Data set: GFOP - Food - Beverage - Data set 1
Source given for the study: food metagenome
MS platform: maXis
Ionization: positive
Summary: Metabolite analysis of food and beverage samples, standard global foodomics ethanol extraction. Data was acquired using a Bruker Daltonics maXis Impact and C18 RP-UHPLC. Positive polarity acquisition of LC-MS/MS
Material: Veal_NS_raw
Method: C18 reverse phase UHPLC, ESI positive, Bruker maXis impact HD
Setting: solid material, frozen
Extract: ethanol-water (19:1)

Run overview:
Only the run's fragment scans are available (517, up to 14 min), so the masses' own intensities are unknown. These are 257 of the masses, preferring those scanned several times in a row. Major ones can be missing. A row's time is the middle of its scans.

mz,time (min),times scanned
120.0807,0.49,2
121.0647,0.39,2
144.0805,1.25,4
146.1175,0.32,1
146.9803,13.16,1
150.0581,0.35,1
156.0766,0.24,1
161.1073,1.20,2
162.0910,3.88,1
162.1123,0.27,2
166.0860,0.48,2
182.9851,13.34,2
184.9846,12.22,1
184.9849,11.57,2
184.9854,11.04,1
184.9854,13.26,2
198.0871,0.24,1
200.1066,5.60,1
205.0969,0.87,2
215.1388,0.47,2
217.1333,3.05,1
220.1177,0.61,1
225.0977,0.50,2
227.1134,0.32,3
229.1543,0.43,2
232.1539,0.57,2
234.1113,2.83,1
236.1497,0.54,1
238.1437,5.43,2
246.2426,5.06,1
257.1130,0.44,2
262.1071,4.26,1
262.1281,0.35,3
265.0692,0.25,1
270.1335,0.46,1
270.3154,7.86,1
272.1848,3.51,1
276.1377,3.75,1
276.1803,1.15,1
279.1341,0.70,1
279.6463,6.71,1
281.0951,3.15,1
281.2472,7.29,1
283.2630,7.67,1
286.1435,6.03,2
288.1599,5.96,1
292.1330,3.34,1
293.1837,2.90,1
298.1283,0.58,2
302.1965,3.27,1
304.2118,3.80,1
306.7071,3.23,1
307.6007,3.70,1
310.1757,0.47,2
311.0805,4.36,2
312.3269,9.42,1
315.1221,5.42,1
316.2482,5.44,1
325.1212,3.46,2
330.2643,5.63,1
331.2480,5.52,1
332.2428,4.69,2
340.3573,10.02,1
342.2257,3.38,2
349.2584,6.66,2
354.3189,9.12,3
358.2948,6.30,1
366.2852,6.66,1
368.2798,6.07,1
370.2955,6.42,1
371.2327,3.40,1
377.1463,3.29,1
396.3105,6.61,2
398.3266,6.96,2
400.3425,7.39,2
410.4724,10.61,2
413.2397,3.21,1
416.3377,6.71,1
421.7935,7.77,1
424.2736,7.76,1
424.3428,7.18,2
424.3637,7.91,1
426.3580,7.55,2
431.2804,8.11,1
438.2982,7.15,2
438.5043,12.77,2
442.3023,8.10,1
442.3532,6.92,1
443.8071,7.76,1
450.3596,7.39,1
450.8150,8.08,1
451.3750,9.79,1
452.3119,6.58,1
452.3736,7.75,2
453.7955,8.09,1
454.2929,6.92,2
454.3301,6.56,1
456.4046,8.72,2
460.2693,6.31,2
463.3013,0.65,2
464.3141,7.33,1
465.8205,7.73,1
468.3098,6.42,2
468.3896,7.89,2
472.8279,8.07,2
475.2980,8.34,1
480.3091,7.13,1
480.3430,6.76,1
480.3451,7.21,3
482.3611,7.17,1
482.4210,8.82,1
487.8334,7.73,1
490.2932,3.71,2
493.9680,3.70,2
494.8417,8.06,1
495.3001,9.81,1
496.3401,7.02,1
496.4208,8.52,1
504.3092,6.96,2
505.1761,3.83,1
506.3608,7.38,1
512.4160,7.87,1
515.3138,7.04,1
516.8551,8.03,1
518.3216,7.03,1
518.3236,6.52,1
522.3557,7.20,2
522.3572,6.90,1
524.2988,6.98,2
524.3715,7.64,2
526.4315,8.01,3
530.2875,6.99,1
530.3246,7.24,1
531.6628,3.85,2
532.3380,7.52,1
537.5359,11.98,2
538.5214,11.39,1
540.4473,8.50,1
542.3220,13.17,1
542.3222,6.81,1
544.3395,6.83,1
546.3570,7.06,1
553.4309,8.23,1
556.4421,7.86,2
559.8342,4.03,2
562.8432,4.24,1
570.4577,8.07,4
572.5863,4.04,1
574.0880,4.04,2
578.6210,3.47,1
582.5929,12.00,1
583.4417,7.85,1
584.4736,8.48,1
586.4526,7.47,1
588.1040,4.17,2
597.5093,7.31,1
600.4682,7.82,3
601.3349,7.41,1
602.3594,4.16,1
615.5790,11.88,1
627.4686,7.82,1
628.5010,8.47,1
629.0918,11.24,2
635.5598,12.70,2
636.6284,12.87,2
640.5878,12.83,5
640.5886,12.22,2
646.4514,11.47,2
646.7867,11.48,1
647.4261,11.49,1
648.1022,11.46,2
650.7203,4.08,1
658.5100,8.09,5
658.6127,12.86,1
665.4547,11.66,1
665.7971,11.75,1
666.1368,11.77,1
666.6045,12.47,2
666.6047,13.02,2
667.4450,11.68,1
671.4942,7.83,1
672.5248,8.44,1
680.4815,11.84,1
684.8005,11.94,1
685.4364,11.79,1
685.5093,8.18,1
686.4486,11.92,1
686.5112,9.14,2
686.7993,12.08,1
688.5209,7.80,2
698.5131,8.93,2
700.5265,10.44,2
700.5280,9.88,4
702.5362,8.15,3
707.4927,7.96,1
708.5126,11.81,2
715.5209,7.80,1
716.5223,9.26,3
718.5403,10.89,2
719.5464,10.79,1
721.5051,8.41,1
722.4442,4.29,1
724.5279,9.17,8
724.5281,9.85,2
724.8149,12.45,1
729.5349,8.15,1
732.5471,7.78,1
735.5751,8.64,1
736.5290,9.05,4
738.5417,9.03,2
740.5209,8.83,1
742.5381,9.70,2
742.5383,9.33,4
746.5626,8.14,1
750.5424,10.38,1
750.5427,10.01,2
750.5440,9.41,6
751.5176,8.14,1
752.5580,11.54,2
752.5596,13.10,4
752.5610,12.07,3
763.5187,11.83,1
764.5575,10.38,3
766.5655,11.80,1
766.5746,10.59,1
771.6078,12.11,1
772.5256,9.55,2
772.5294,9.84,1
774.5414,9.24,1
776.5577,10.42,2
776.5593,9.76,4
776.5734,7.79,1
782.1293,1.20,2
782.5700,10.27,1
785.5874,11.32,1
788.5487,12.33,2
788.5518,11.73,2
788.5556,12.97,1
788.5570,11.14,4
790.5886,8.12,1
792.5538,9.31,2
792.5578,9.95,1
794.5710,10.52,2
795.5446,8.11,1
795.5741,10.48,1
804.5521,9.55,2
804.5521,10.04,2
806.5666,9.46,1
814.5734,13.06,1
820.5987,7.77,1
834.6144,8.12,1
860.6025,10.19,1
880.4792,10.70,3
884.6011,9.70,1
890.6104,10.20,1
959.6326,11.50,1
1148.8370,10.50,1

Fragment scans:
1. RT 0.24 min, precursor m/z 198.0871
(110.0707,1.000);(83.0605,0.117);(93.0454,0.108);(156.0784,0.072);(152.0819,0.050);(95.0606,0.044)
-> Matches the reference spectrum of N-Acetylhistidine. Formula C8H11N3O3, ion [M+H]+, structure CC(=O)NC(Cc1c[nH]cn1)C(=O)O.
Annotated peaks:
152.0819 C7H10N3O+ loss of CH2O2
110.0707 C5H8N3+ histidine immonium
95.0606 C5H7N2+ loss of C3H5NO3
93.0454 C5H5N2+ loss of C3H7NO3
83.0605 C4H7N2+ loss of C4H5NO3

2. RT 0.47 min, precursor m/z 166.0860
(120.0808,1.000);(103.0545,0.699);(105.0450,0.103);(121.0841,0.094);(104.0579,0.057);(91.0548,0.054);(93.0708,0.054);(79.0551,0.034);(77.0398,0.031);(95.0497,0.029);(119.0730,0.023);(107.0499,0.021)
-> Putatively Phenylalanine (C9H11NO2, [M+H]+): NC(Cc1ccccc1)C(=O)O Isomers are not excluded.
Annotated peaks:
120.0808 C8H10N+ phenylalanine immonium
103.0545 C8H7+ loss of CH5NO2
95.0497 C6H7O+ loss of C3H5NO
93.0708 C7H9+ loss of C2H3NO2
91.0548 C7H7+ benzyl/tropylium
79.0551 C6H7+ loss of C3H5NO2

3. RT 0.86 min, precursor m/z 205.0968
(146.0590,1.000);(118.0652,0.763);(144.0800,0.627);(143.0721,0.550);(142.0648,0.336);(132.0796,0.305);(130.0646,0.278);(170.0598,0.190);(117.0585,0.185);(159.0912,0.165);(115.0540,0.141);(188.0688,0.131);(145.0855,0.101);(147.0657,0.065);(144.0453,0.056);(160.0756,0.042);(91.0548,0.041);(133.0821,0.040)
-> Level 2: Tryptophan | C11H12N2O2 | [M+H]+ | NC(Cc1c[nH]c2ccccc12)C(=O)O.
Annotated peaks:
170.0598 C11H8NO+ loss of H2O + NH3
159.0912 C10H11N2+ tryptophan immonium
144.0800 C10H10N+ loss of CH3NO2
143.0721 C10H9N+•
142.0648 C10H8N+ loss of CH5NO2
130.0646 C9H8N+ indolylmethyl (quinolinium)
118.0652 C8H8N+ loss of C3H5NO2
115.0540 C9H7+ loss of C2H6N2O2
91.0548 C7H7+ loss of C4H6N2O2

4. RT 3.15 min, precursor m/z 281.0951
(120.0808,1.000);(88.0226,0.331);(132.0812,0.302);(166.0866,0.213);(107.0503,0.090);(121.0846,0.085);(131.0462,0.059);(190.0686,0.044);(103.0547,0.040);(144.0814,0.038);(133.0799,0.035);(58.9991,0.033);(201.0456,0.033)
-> [M+H]+ of C13H16N2O3S; probably 3-phenyl-2-(1,3-thiazolidine-4-carbonylamino)propanoic acid, O=C(O)C(Cc1ccccc1)NC(=O)C1CSCN1 or a near isomer. Confidence 0.72. Likely class: Carboxylic acids and derivatives.
Annotated peaks:
190.0686 C11H12NS+ loss of C2H5NO3
166.0866 C9H12NO2+ loss of C4H5NOS
132.0812 C9H10N+ loss of C4H7NO3S
120.0808 C8H10N+ loss of C5H7NO3S

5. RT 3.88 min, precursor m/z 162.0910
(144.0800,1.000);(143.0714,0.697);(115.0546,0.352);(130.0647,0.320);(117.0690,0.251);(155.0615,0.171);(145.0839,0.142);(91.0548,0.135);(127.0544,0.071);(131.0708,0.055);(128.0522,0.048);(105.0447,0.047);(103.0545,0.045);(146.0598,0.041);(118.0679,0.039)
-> [M+H]+ of C10H11NO, probably Indole-3-ethanol, OCCc1c[nH]c2ccccc12. Confidence 0.77.
Annotated peaks:
146.0598 C9H8NO+ loss of CH4
144.0800 C10H10N+ loss of H2O
130.0647 C9H8N+ indolylmethyl (quinolinium)
127.0544 C10H7+ loss of H2O + NH3
117.0690 C9H9+ loss of CH3NO
115.0546 C9H7+ loss of CH5NO
103.0545 C8H7+ loss of C2H5NO
91.0548 C7H7+ loss of C3H5NO
Ranked candidates for C10H11NO [M+H]+:
Indole-3-ethanol, OCCc1c[nH]c2ccccc12 0.77
other 0.23

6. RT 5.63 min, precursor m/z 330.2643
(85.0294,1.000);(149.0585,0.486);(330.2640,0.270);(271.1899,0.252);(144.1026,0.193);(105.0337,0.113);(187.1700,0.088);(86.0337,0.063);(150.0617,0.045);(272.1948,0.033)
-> Level 3: CAR 11:0 | C18H35NO4 | [M+H]+.
Annotated peaks:
330.2640 precursor
271.1899 C15H27O4+ loss of C3H9N
187.1700 C11H23O2+ loss of C7H13NO2
144.1026 C7H14NO2+ loss of C11H22O2
105.0337 C7H5O+
85.0294 C4H5O2+

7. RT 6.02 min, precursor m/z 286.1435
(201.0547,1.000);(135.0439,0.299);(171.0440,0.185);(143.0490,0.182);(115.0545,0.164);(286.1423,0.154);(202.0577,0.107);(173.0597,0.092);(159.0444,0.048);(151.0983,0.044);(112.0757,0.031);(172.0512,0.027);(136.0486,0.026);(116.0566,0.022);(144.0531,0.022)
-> [M+H]+, C17H19NO3, O=C(C=CC=Cc1ccc2c(c1)OCO2)N1CCCCC1, Piperine [level 2] Regioisomers cannot be ruled out by MS2.
Annotated peaks:
286.1423 precursor
201.0547 C12H9O3+ loss of C5H11N
173.0597 C11H9O2+ loss of C6H11NO
171.0440 C11H7O2+ loss of C6H13NO
159.0444 C10H7O2+ loss of C7H13NO
143.0490 C10H7O+ loss of C7H13NO2
135.0439 C8H7O2+ loss of C9H13NO
115.0545 C9H7+ loss of C8H13NO3
112.0757 C6H10NO+ loss of C11H10O2

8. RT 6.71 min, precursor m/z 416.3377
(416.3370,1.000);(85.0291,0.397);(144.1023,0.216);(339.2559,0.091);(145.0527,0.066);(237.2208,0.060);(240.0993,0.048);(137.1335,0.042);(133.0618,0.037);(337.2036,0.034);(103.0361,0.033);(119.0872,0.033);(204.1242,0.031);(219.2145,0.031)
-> Fragments are those of a acylcarnitine. Mass fits CAR 16:0;O, C23H45NO5, as [M+H]+. Only the carbons, unsaturation and extra oxygens of the chain are known.
Annotated peaks:
416.3370 precursor
237.2208 C16H29O+ loss of C7H17NO4
204.1242 C9H18NO4+
144.1023 C7H14NO2+
85.0291 C4H5O2+

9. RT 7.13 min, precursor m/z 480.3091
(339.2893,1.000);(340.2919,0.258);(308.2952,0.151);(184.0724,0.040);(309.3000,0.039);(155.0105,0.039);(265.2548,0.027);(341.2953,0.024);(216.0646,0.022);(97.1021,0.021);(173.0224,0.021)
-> [M+H]+ of LPE 18:1, C23H46NO7P (rule-based lipid annotation).
Annotated peaks:
339.2893 C21H39O3+ loss of C2H8NO4P
308.2952 C20H38NO+ loss of C3H9O6P

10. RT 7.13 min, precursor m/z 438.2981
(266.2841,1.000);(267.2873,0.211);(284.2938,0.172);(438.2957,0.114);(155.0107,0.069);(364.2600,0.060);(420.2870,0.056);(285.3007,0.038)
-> Tentative: LPE O-16:1 (C21H44NO6P, [M+H]+). Double-bond position and branching are not determined.
Annotated peaks:
438.2957 precursor
420.2870 C21H43NO5P+ loss of H2O
364.2600 C18H39NO4P+ loss of C3H6O2
284.2938 C18H38NO+ loss of C3H7O5P
266.2841 C18H36N+ loss of C3H9O6P
155.0107 C3H8O5P+

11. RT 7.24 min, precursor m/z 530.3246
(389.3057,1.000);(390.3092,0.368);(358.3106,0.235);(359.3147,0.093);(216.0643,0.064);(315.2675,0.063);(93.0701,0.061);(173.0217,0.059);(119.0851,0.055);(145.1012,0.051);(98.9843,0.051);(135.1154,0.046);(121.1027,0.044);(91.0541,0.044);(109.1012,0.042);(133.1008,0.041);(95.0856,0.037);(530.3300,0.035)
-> Fragments are those of a lysophosphatidylethanolamine. Mass fits LPE 22:4, C27H48NO7P, as [M+H]+. Double-bond position and branching are not determined.
Annotated peaks:
530.3300 precursor
389.3057 C25H41O3+ loss of C2H8NO4P
358.3106 C24H40NO+ loss of C3H9O6P
315.2675 C22H35O+
173.0217 C3H10O6P+
145.1012 C11H13+
133.1008 C10H13+
119.0851 C9H11+
109.1012 C8H13+
98.9843 H4O4P+
93.0701 C7H9+
91.0541 C7H7+

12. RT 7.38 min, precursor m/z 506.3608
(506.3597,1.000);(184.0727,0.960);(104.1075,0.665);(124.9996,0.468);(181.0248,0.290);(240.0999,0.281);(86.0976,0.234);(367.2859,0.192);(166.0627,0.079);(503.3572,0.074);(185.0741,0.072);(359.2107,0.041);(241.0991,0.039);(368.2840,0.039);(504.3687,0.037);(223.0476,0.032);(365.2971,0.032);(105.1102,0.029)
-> Tentatively the lipid LPC O-18:2 (C26H52NO6P, [M+H]+). Confidence 0.50.
Annotated peaks:
506.3597 precursor
241.0991 C12H18O3P+
240.0999 C8H19NO5P+
184.0727 C5H15NO4P+
166.0627 C5H13NO3P+
124.9996 C2H6O4P+
104.1075 C5H14NO+

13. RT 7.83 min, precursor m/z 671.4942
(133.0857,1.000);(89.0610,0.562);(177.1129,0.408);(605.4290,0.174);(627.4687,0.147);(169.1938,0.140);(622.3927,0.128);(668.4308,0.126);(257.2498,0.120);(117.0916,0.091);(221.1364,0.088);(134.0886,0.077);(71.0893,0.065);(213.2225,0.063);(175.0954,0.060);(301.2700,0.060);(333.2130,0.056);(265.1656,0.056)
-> Tentatively CCCCCCCCCCCCOCCOCCOCCOCCOCCOCCOCCOCCOCCOCCOCCO or a related isomer (C34H70O12, [M+H]+). Confidence 0.50. Likely class: Organooxygen compounds.
Annotated peaks:
627.4687 C32H67O11+ loss of C2H4O
605.4290 C32H61O10+
265.1656 C12H25O6+
213.2225 C14H29O+
177.1129 C8H17O4+
133.0857 C6H13O3+
117.0916 C6H13O2+

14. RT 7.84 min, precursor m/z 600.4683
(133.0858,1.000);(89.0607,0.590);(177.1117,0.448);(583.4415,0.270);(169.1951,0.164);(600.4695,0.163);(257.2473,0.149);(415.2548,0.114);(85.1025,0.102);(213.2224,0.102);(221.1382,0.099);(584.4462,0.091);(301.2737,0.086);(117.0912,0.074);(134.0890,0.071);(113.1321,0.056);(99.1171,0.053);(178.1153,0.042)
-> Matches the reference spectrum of Polidocanol. Formula C30H62O10, ion [M+NH4]+, structure CCCCCCCCCCCCOCCOCCOCCOCCOCCOCCOCCOCCOCCO. Chain isomers are possible. (Organooxygen compounds).
Annotated peaks:
600.4695 precursor
583.4415 C30H63O10+ loss of NH3
415.2548 C18H39O10+ loss of C12H27N
301.2737 C18H37O3+
257.2473 C16H33O2+
221.1382 C10H21O5+
213.2224 C14H29O+
177.1117 C8H17O4+
169.1951 C12H25+
133.0858 C6H13O3+
117.0912 C6H13O2+
113.1321 C8H17+
99.1171 C7H15+

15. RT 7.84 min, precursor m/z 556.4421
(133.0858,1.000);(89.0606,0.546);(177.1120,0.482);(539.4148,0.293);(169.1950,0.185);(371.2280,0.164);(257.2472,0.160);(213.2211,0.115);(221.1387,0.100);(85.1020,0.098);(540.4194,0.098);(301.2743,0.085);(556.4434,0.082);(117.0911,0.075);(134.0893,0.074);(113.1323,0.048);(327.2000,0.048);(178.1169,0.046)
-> Tentatively Octaethylene glycol monododecyl ether, CCCCCCCCCCCCOCCOCCOCCOCCOCCOCCOCCOCCO or a related isomer (C28H58O9, [M+NH4]+). Confidence 0.56. Likely class: Organooxygen compounds.
Annotated peaks:
556.4434 precursor
539.4148 C28H59O9+ loss of NH3
371.2280 C16H35O9+ loss of C12H27N
327.2000 C14H31O8+
301.2743 C18H37O3+
257.2472 C16H33O2+
221.1387 C10H21O5+
213.2211 C14H29O+
177.1120 C8H17O4+
169.1950 C12H25+
133.0858 C6H13O3+
117.0911 C6H13O2+
113.1323 C8H17+
89.0606 C4H9O2+
85.1020 C6H13+

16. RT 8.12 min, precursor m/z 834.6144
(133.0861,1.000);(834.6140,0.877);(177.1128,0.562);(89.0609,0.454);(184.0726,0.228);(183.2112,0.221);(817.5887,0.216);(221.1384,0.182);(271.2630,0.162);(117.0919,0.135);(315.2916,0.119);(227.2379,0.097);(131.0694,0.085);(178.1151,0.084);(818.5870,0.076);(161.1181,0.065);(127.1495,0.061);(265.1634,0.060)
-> Tentatively CCCCCCCCCCCCCOCCOCCOCCOCCOCCOCCOCCOCCOCCOCCOCCOCCOCCOCCO or a related isomer (C41H84O15, [M+NH4]+). Confidence 0.50.
Annotated peaks:
834.6140 precursor
818.5870 C40H84NO15+ loss of CH4
817.5887 C41H85O15+ loss of NH3
315.2916 C22H37N+•
271.2630 C17H35O2+
265.1634 C12H25O6+
227.2379 C15H31O+
221.1384 C10H21O5+
183.2112 C13H27+
177.1128 C8H17O4+
161.1181 C8H17O3+
133.0861 C6H13O3+
131.0694 C6H11O3+
117.0919 C6H13O2+
Ranked candidates for C41H84O15 [M+NH4]+:
CCCCCCCCCCCCCOCCOCCOCCOCCOCCOCCOCCOCCOCCOCCOCCOCCOCCOCCO 0.37
CC(C)CCCCCCCCCCOCCOCCOCCOCCOCCOCCOCCOCCOCCOCCOCCOCCOCCOCCO 0.05
other 0.58

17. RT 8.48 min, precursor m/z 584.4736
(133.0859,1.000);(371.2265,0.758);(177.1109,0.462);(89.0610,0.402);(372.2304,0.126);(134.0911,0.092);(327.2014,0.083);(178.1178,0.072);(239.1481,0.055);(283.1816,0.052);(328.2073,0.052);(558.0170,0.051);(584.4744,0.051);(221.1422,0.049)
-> Tentatively CCCCCCCCCCCCCCOCCOCCOCCOCCOCCOCCOCCOCCO or a related isomer (C30H62O9, [M+NH4]+). Confidence 0.55. Likely class: Organooxygen compounds. This scan alone may not settle the call.
Annotated peaks:
584.4744 precursor
371.2265 C16H35O9+
327.2014 C14H31O8+
239.1481 C10H23O6+
133.0859 C6H13O3+

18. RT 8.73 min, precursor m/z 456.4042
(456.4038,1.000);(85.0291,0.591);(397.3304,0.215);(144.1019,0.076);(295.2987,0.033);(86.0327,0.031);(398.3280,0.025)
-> acylcarnitine; CAR 20:0; C27H53NO4; [M+H]+. Branching and the place of the chain on the backbone are not determined.
Annotated peaks:
456.4038 precursor
398.3280 C23H44NO4+ loss of C4H10
397.3304 C24H45O4+ loss of C3H9N
295.2987 C20H39O+ loss of C7H15NO3
144.1019 C7H14NO2+
85.0291 C4H5O2+

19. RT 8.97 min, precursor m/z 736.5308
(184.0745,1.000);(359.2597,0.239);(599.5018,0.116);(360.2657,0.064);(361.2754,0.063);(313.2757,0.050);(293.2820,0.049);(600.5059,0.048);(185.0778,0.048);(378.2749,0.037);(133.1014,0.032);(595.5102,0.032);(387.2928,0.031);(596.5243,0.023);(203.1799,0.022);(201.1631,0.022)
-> ether phosphatidylcholine; PC O-34:6; C42H74NO7P; [M+H]+. Only the total of carbons and double bonds is known.
Annotated peaks:
599.5018 C39H67O4+ loss of C3H8NO3P
361.2754 C23H37O3+
359.2597 C23H35O3+

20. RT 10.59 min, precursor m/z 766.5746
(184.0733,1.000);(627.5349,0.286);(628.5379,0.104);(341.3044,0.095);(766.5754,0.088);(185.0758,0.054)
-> ether phosphatidylcholine; PC O-36:5; C44H80NO7P; [M+H]+. Only the total of carbons and double bonds is known.
Annotated peaks:
766.5754 precursor
627.5349 C41H71O4+ loss of C3H10NO3P
341.3044 C21H41O3+
184.0733 C5H15NO4P+

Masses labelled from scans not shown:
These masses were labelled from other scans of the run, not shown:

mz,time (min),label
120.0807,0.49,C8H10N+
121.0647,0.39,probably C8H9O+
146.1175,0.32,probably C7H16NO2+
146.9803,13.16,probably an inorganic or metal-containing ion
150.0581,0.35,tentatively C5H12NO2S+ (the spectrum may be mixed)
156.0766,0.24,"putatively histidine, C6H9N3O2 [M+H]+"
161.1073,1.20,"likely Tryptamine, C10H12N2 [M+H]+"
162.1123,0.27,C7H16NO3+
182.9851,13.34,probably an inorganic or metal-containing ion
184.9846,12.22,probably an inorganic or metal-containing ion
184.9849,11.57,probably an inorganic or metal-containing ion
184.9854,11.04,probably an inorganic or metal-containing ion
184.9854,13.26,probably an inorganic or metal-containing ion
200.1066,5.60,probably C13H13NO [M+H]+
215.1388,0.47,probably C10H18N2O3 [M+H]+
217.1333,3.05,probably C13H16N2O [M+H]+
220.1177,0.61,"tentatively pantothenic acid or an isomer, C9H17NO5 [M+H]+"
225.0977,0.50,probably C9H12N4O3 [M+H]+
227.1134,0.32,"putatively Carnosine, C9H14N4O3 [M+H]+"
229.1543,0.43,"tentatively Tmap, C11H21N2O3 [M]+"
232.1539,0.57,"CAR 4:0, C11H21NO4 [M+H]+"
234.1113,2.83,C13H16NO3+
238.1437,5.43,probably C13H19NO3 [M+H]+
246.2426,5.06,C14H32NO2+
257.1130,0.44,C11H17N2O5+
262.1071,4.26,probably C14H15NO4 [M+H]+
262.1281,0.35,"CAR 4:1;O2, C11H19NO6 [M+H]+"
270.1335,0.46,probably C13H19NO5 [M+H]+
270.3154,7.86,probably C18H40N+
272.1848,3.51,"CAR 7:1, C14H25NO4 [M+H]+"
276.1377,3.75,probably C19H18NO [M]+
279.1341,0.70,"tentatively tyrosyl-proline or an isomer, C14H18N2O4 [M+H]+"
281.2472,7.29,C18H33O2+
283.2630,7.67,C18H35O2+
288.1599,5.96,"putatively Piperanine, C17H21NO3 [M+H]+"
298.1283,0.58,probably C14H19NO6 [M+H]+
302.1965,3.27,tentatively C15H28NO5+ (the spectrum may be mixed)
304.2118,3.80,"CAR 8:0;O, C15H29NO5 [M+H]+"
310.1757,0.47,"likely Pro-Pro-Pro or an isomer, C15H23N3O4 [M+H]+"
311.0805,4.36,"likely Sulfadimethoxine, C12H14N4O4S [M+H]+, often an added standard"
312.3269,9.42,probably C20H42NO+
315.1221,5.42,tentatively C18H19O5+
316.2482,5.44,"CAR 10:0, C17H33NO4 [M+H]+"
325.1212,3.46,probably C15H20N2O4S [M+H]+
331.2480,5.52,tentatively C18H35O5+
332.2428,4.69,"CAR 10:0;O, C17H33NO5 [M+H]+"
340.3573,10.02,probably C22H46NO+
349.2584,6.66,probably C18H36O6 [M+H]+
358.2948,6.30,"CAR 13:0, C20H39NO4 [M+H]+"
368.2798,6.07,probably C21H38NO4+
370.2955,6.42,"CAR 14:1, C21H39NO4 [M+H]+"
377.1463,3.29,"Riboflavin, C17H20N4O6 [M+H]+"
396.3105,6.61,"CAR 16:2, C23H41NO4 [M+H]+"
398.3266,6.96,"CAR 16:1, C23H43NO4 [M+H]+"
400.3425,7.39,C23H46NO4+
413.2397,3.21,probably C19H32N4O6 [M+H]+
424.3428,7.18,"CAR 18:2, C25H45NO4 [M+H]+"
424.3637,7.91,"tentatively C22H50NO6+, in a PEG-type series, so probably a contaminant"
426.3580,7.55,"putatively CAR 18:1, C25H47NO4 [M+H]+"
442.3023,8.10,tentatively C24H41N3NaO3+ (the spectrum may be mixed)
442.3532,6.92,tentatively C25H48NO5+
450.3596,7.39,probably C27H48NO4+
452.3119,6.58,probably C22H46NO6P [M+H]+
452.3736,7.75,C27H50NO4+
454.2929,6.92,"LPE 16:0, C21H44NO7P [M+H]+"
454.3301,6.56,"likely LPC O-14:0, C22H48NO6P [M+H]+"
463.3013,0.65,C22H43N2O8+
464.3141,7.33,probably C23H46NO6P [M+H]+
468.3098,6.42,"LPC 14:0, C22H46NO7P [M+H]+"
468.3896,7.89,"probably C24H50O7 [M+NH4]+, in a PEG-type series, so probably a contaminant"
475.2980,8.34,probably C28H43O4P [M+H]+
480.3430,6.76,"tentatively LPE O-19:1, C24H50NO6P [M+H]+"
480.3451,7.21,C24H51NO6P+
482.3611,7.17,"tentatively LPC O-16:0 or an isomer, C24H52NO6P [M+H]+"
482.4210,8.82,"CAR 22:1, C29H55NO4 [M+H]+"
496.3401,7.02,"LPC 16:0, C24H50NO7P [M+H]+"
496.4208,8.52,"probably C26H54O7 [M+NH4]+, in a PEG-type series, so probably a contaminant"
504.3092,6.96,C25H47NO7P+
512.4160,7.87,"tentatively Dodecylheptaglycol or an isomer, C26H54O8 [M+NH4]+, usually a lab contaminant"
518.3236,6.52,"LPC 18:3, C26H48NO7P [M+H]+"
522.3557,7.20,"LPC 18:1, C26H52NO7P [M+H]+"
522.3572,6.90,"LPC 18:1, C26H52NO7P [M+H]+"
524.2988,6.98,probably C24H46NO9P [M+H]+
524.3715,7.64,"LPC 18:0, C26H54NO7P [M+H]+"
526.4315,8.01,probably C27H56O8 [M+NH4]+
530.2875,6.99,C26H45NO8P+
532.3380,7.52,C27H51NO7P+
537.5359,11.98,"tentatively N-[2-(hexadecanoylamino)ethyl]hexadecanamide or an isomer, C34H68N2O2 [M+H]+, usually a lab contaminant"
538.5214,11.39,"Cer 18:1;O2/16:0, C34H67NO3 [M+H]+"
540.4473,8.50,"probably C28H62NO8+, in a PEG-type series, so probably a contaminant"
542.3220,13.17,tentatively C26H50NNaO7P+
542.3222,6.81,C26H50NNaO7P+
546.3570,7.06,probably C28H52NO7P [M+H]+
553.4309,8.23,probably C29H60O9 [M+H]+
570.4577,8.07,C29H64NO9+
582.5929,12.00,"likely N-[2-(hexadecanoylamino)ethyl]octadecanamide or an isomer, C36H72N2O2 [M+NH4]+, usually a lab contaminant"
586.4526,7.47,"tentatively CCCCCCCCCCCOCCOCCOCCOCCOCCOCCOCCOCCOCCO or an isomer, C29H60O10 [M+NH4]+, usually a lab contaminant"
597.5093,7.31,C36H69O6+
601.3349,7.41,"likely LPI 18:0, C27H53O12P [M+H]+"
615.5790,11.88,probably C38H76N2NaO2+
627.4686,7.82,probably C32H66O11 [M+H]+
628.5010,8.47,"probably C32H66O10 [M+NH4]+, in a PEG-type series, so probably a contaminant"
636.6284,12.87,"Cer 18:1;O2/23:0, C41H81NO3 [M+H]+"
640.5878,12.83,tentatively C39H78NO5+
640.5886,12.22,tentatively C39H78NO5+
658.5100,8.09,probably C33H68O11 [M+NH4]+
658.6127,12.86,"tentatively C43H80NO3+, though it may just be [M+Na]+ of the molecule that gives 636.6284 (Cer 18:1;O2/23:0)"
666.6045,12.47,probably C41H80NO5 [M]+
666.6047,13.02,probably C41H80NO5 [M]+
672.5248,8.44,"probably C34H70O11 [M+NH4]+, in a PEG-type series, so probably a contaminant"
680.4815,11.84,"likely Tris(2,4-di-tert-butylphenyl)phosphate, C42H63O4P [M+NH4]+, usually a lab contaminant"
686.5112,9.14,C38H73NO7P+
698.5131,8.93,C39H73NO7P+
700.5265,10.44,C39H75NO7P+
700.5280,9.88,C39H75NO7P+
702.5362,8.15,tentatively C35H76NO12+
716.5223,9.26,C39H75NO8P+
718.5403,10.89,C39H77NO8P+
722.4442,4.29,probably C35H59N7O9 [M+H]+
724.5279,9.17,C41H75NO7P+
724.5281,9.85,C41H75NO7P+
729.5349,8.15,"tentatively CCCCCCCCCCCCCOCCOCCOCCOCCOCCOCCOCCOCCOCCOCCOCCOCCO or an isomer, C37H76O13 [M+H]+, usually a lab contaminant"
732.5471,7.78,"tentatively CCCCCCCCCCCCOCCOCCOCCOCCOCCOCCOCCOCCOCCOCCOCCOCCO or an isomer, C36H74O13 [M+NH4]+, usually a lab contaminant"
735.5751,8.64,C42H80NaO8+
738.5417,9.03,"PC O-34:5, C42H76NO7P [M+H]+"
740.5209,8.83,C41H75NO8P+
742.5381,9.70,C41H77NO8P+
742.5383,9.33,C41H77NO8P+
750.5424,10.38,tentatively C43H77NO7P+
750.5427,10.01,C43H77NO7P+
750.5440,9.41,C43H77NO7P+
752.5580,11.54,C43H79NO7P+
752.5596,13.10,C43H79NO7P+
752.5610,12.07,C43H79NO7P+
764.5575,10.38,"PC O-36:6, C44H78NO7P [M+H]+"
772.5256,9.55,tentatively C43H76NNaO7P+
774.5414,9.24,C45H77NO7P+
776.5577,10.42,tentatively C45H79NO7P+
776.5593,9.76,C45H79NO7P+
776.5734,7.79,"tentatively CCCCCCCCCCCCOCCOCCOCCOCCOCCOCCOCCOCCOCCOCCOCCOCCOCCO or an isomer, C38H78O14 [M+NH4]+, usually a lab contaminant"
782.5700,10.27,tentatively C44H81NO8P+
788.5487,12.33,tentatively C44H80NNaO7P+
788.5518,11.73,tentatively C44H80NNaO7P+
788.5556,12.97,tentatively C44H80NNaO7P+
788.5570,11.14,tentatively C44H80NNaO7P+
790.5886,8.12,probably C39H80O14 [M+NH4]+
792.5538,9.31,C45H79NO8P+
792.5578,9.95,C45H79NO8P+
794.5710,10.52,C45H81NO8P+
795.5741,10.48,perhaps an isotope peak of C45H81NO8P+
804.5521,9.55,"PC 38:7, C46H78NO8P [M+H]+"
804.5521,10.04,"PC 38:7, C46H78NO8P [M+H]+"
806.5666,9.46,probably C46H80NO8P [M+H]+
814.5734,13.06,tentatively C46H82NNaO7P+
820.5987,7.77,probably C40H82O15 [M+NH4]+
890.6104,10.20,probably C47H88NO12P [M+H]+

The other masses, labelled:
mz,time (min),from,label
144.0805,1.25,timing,probably [M+H-NH3]+ of the molecule that gives 161.1073 (likely Tryptamine)
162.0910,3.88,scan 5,"likely Indole-3-ethanol, C10H11NO [M+H]+"
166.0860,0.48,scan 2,"putatively Phenylalanine, C9H11NO2 [M+H]+"
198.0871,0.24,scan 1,"putatively N-Acetylhistidine, C8H11N3O3 [M+H]+"
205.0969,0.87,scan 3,"putatively Tryptophan, C11H12N2O2 [M+H]+"
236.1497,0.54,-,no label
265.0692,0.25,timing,probably [M+K]+ of the molecule that gives 227.1134 (putatively Carnosine)
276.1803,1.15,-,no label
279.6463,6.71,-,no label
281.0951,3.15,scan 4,"likely 3-phenyl-2-(1,3-thiazolidine-4-carbonylamino)propanoic acid or an isomer, C13H16N2O3S [M+H]+"
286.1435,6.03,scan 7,"putatively Piperine, C17H19NO3 [M+H]+"
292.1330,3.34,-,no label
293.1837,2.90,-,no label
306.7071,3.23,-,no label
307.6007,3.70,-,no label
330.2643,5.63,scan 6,"CAR 11:0, C18H35NO4 [M+H]+"
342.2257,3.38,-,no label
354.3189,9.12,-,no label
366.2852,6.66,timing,probably [M+NH4]+ of the molecule that gives 349.2584 (C18H36O6)
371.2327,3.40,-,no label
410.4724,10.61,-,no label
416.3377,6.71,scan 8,"CAR 16:0;O, C23H45NO5 [M+H]+"
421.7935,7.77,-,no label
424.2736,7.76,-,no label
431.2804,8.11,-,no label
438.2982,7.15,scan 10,"tentatively LPE O-16:1 or an isomer, C21H44NO6P [M+H]+"
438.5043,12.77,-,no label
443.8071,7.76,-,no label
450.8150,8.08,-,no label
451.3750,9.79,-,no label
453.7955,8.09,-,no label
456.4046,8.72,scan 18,"CAR 20:0, C27H53NO4 [M+H]+"
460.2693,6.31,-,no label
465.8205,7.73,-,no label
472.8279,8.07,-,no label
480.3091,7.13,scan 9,"LPE 18:1, C23H46NO7P [M+H]+"
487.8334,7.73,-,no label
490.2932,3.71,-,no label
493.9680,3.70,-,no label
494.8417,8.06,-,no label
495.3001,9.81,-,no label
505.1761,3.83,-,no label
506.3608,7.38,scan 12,"tentatively LPC O-18:2, C26H52NO6P [M+H]+"
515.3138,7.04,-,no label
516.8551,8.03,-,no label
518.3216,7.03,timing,probably [M+Na]+ of the molecule that gives 496.3401 (LPC 16:0)
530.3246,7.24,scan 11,"LPE 22:4, C27H48NO7P [M+H]+"
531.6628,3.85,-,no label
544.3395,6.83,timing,probably [M+Na]+ of the molecule that gives 522.3572 (LPC 18:1)
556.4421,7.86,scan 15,"tentatively Octaethylene glycol monododecyl ether or an isomer, C28H58O9 [M+NH4]+, usually a lab contaminant"
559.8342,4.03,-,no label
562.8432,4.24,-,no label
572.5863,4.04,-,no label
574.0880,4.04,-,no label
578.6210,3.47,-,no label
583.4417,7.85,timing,"probably [M+H]+ of the molecule that gives 600.4682 (putatively Polidocanol or an isomer), usually a lab contaminant"
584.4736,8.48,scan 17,"tentatively CCCCCCCCCCCCCCOCCOCCOCCOCCOCCOCCOCCOCCO or an isomer, C30H62O9 [M+NH4]+, usually a lab contaminant"
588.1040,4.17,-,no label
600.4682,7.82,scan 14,"putatively Polidocanol or an isomer, C30H62O10 [M+NH4]+, usually a lab contaminant"
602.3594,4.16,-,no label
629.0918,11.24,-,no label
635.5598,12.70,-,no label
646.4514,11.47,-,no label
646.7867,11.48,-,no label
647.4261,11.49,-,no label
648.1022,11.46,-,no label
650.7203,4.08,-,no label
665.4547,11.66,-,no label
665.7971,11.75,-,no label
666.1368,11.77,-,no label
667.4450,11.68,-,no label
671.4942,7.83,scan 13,"tentatively CCCCCCCCCCCCOCCOCCOCCOCCOCCOCCOCCOCCOCCOCCOCCO or an isomer, C34H70O12 [M+H]+, usually a lab contaminant"
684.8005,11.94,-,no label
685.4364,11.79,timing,"probably [M+Na]+ of the molecule that gives 680.4815 (likely Tris(2,4-di-tert-butylphenyl)phosphate), usually a lab contaminant"
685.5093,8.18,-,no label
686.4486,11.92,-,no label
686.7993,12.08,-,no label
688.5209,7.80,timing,"probably [M+NH4]+ of the molecule that gives 671.4942 (C34H70O12), usually a lab contaminant"
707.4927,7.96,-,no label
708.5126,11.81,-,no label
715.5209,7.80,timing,"probably [M+H]+ of the molecule that gives 732.5471 (C36H74O13), usually a lab contaminant"
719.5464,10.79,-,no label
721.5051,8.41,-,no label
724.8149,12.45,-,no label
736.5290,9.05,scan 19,"PC O-34:6, C42H74NO7P [M+H]+"
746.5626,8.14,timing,"probably [M+NH4]+ of the molecule that gives 729.5349 (C37H76O13), usually a lab contaminant"
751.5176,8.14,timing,"probably [M+Na]+ of the molecule that gives 729.5349 (C37H76O13), usually a lab contaminant"
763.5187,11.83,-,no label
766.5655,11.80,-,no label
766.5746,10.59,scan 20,"PC O-36:5, C44H80NO7P [M+H]+"
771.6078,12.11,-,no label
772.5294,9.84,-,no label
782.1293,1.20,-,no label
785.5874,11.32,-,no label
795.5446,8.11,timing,probably [M+Na]+ of the molecule that gives 790.5886 (C39H80O14)
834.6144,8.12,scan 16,"tentatively CCCCCCCCCCCCCOCCOCCOCCOCCOCCOCCOCCOCCOCCOCCOCCOCCOCCOCCO or an isomer, C41H84O15 [M+NH4]+, usually a lab contaminant"
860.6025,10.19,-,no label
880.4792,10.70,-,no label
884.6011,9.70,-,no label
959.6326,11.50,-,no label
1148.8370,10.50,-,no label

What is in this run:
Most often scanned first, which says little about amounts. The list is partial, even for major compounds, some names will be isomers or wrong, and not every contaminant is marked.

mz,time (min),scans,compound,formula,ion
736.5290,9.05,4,PC O-34:6,C42H74NO7P,[M+H]+
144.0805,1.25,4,likely Tryptamine,C10H12N2,probably [M+H-NH3]+
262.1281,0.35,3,CAR 4:1;O2,C11H19NO6,[M+H]+
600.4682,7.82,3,"putatively Polidocanol or an isomer, usually a lab contaminant",C30H62O10,[M+NH4]+
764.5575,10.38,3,PC O-36:6,C44H78NO7P,[M+H]+
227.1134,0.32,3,putatively Carnosine,C9H14N4O3,[M+H]+
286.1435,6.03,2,putatively Piperine,C17H19NO3,[M+H]+
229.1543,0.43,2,tentatively Tmap,C11H21N2O3,[M]+
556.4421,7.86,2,"tentatively Octaethylene glycol monododecyl ether or an isomer, usually a lab contaminant",C28H58O9,[M+NH4]+
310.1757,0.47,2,likely Pro-Pro-Pro or an isomer,C15H23N3O4,[M+H]+
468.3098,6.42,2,LPC 14:0,C22H46NO7P,[M+H]+
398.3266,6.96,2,CAR 16:1,C23H43NO4,[M+H]+
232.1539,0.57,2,CAR 4:0,C11H21NO4,[M+H]+
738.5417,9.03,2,PC O-34:5,C42H76NO7P,[M+H]+
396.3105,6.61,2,CAR 16:2,C23H41NO4,[M+H]+
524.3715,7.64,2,LPC 18:0,C26H54NO7P,[M+H]+
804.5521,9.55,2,PC 38:7,C46H78NO8P,[M+H]+
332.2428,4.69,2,CAR 10:0;O,C17H33NO5,[M+H]+
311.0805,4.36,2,"likely Sulfadimethoxine, often an added standard",C12H14N4O4S,[M+H]+
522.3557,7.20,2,LPC 18:1,C26H52NO7P,[M+H]+
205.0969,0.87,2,putatively Tryptophan,C11H12N2O2,[M+H]+
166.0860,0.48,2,putatively Phenylalanine,C9H11NO2,[M+H]+
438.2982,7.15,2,tentatively LPE O-16:1 or an isomer,C21H44NO6P,[M+H]+
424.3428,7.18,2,CAR 18:2,C25H45NO4,[M+H]+
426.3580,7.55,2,putatively CAR 18:1,C25H47NO4,[M+H]+
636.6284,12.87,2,Cer 18:1;O2/23:0,C41H81NO3,[M+H]+
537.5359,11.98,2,"tentatively N-[2-(hexadecanoylamino)ethyl]hexadecanamide or an isomer, usually a lab contaminant",C34H68N2O2,[M+H]+
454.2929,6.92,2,LPE 16:0,C21H44NO7P,[M+H]+
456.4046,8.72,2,CAR 20:0,C27H53NO4,[M+H]+
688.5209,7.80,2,"tentatively CCCCCCCCCCCCOCCOCCOCCOCCOCCOCCOCCOCCOCCOCCOCCO or an isomer, usually a lab contaminant",C34H70O12,probably [M+NH4]+
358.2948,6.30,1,CAR 13:0,C20H39NO4,[M+H]+
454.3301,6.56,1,likely LPC O-14:0,C22H48NO6P,[M+H]+
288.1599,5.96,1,putatively Piperanine,C17H21NO3,[M+H]+
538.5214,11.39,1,Cer 18:1;O2/16:0,C34H67NO3,[M+H]+
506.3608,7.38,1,tentatively LPC O-18:2,C26H52NO6P,[M+H]+
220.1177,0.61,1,tentatively pantothenic acid or an isomer,C9H17NO5,[M+H]+
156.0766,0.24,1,putatively histidine,C6H9N3O2,[M+H]+
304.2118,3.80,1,CAR 8:0;O,C15H29NO5,[M+H]+
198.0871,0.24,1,putatively N-Acetylhistidine,C8H11N3O3,[M+H]+
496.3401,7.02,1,LPC 16:0,C24H50NO7P,[M+H]+
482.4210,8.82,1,CAR 22:1,C29H55NO4,[M+H]+
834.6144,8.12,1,"tentatively CCCCCCCCCCCCCOCCOCCOCCOCCOCCOCCOCCOCCOCCOCCOCCOCCOCCOCCO or an isomer, usually a lab contaminant",C41H84O15,[M+NH4]+
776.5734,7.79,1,"tentatively CCCCCCCCCCCCOCCOCCOCCOCCOCCOCCOCCOCCOCCOCCOCCOCCOCCO or an isomer, usually a lab contaminant",C38H78O14,[M+NH4]+
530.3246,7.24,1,LPE 22:4,C27H48NO7P,[M+H]+
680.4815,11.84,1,"likely Tris(2,4-di-tert-butylphenyl)phosphate, usually a lab contaminant",C42H63O4P,[M+NH4]+
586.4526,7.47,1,"tentatively CCCCCCCCCCCOCCOCCOCCOCCOCCOCCOCCOCCOCCO or an isomer, usually a lab contaminant",C29H60O10,[M+NH4]+
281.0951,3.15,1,"likely 3-phenyl-2-(1,3-thiazolidine-4-carbonylamino)propanoic acid or an isomer",C13H16N2O3S,[M+H]+
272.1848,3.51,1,CAR 7:1,C14H25NO4,[M+H]+
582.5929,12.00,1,"likely N-[2-(hexadecanoylamino)ethyl]octadecanamide or an isomer, usually a lab contaminant",C36H72N2O2,[M+NH4]+
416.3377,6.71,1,CAR 16:0;O,C23H45NO5,[M+H]+
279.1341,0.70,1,tentatively tyrosyl-proline or an isomer,C14H18N2O4,[M+H]+
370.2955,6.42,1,CAR 14:1,C21H39NO4,[M+H]+
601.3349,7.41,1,likely LPI 18:0,C27H53O12P,[M+H]+
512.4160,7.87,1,"tentatively Dodecylheptaglycol or an isomer, usually a lab contaminant",C26H54O8,[M+NH4]+
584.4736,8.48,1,"tentatively CCCCCCCCCCCCCCOCCOCCOCCOCCOCCOCCOCCOCCO or an isomer, usually a lab contaminant",C30H62O9,[M+NH4]+
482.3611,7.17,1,tentatively LPC O-16:0 or an isomer,C24H52NO6P,[M+H]+
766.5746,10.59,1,PC O-36:5,C44H80NO7P,[M+H]+
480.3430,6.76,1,tentatively LPE O-19:1,C24H50NO6P,[M+H]+
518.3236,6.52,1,LPC 18:3,C26H48NO7P,[M+H]+
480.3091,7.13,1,LPE 18:1,C23H46NO7P,[M+H]+
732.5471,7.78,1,"tentatively CCCCCCCCCCCCOCCOCCOCCOCCOCCOCCOCCOCCOCCOCCOCCOCCO or an isomer, usually a lab contaminant",C36H74O13,[M+NH4]+
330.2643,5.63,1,CAR 11:0,C18H35NO4,[M+H]+
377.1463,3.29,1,Riboflavin,C17H20N4O6,[M+H]+
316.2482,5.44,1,CAR 10:0,C17H33NO4,[M+H]+
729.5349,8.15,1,"tentatively CCCCCCCCCCCCCOCCOCCOCCOCCOCCOCCOCCOCCOCCOCCOCCOCCO or an isomer, usually a lab contaminant",C37H76O13,[M+H]+
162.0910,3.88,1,likely Indole-3-ethanol,C10H11NO,[M+H]+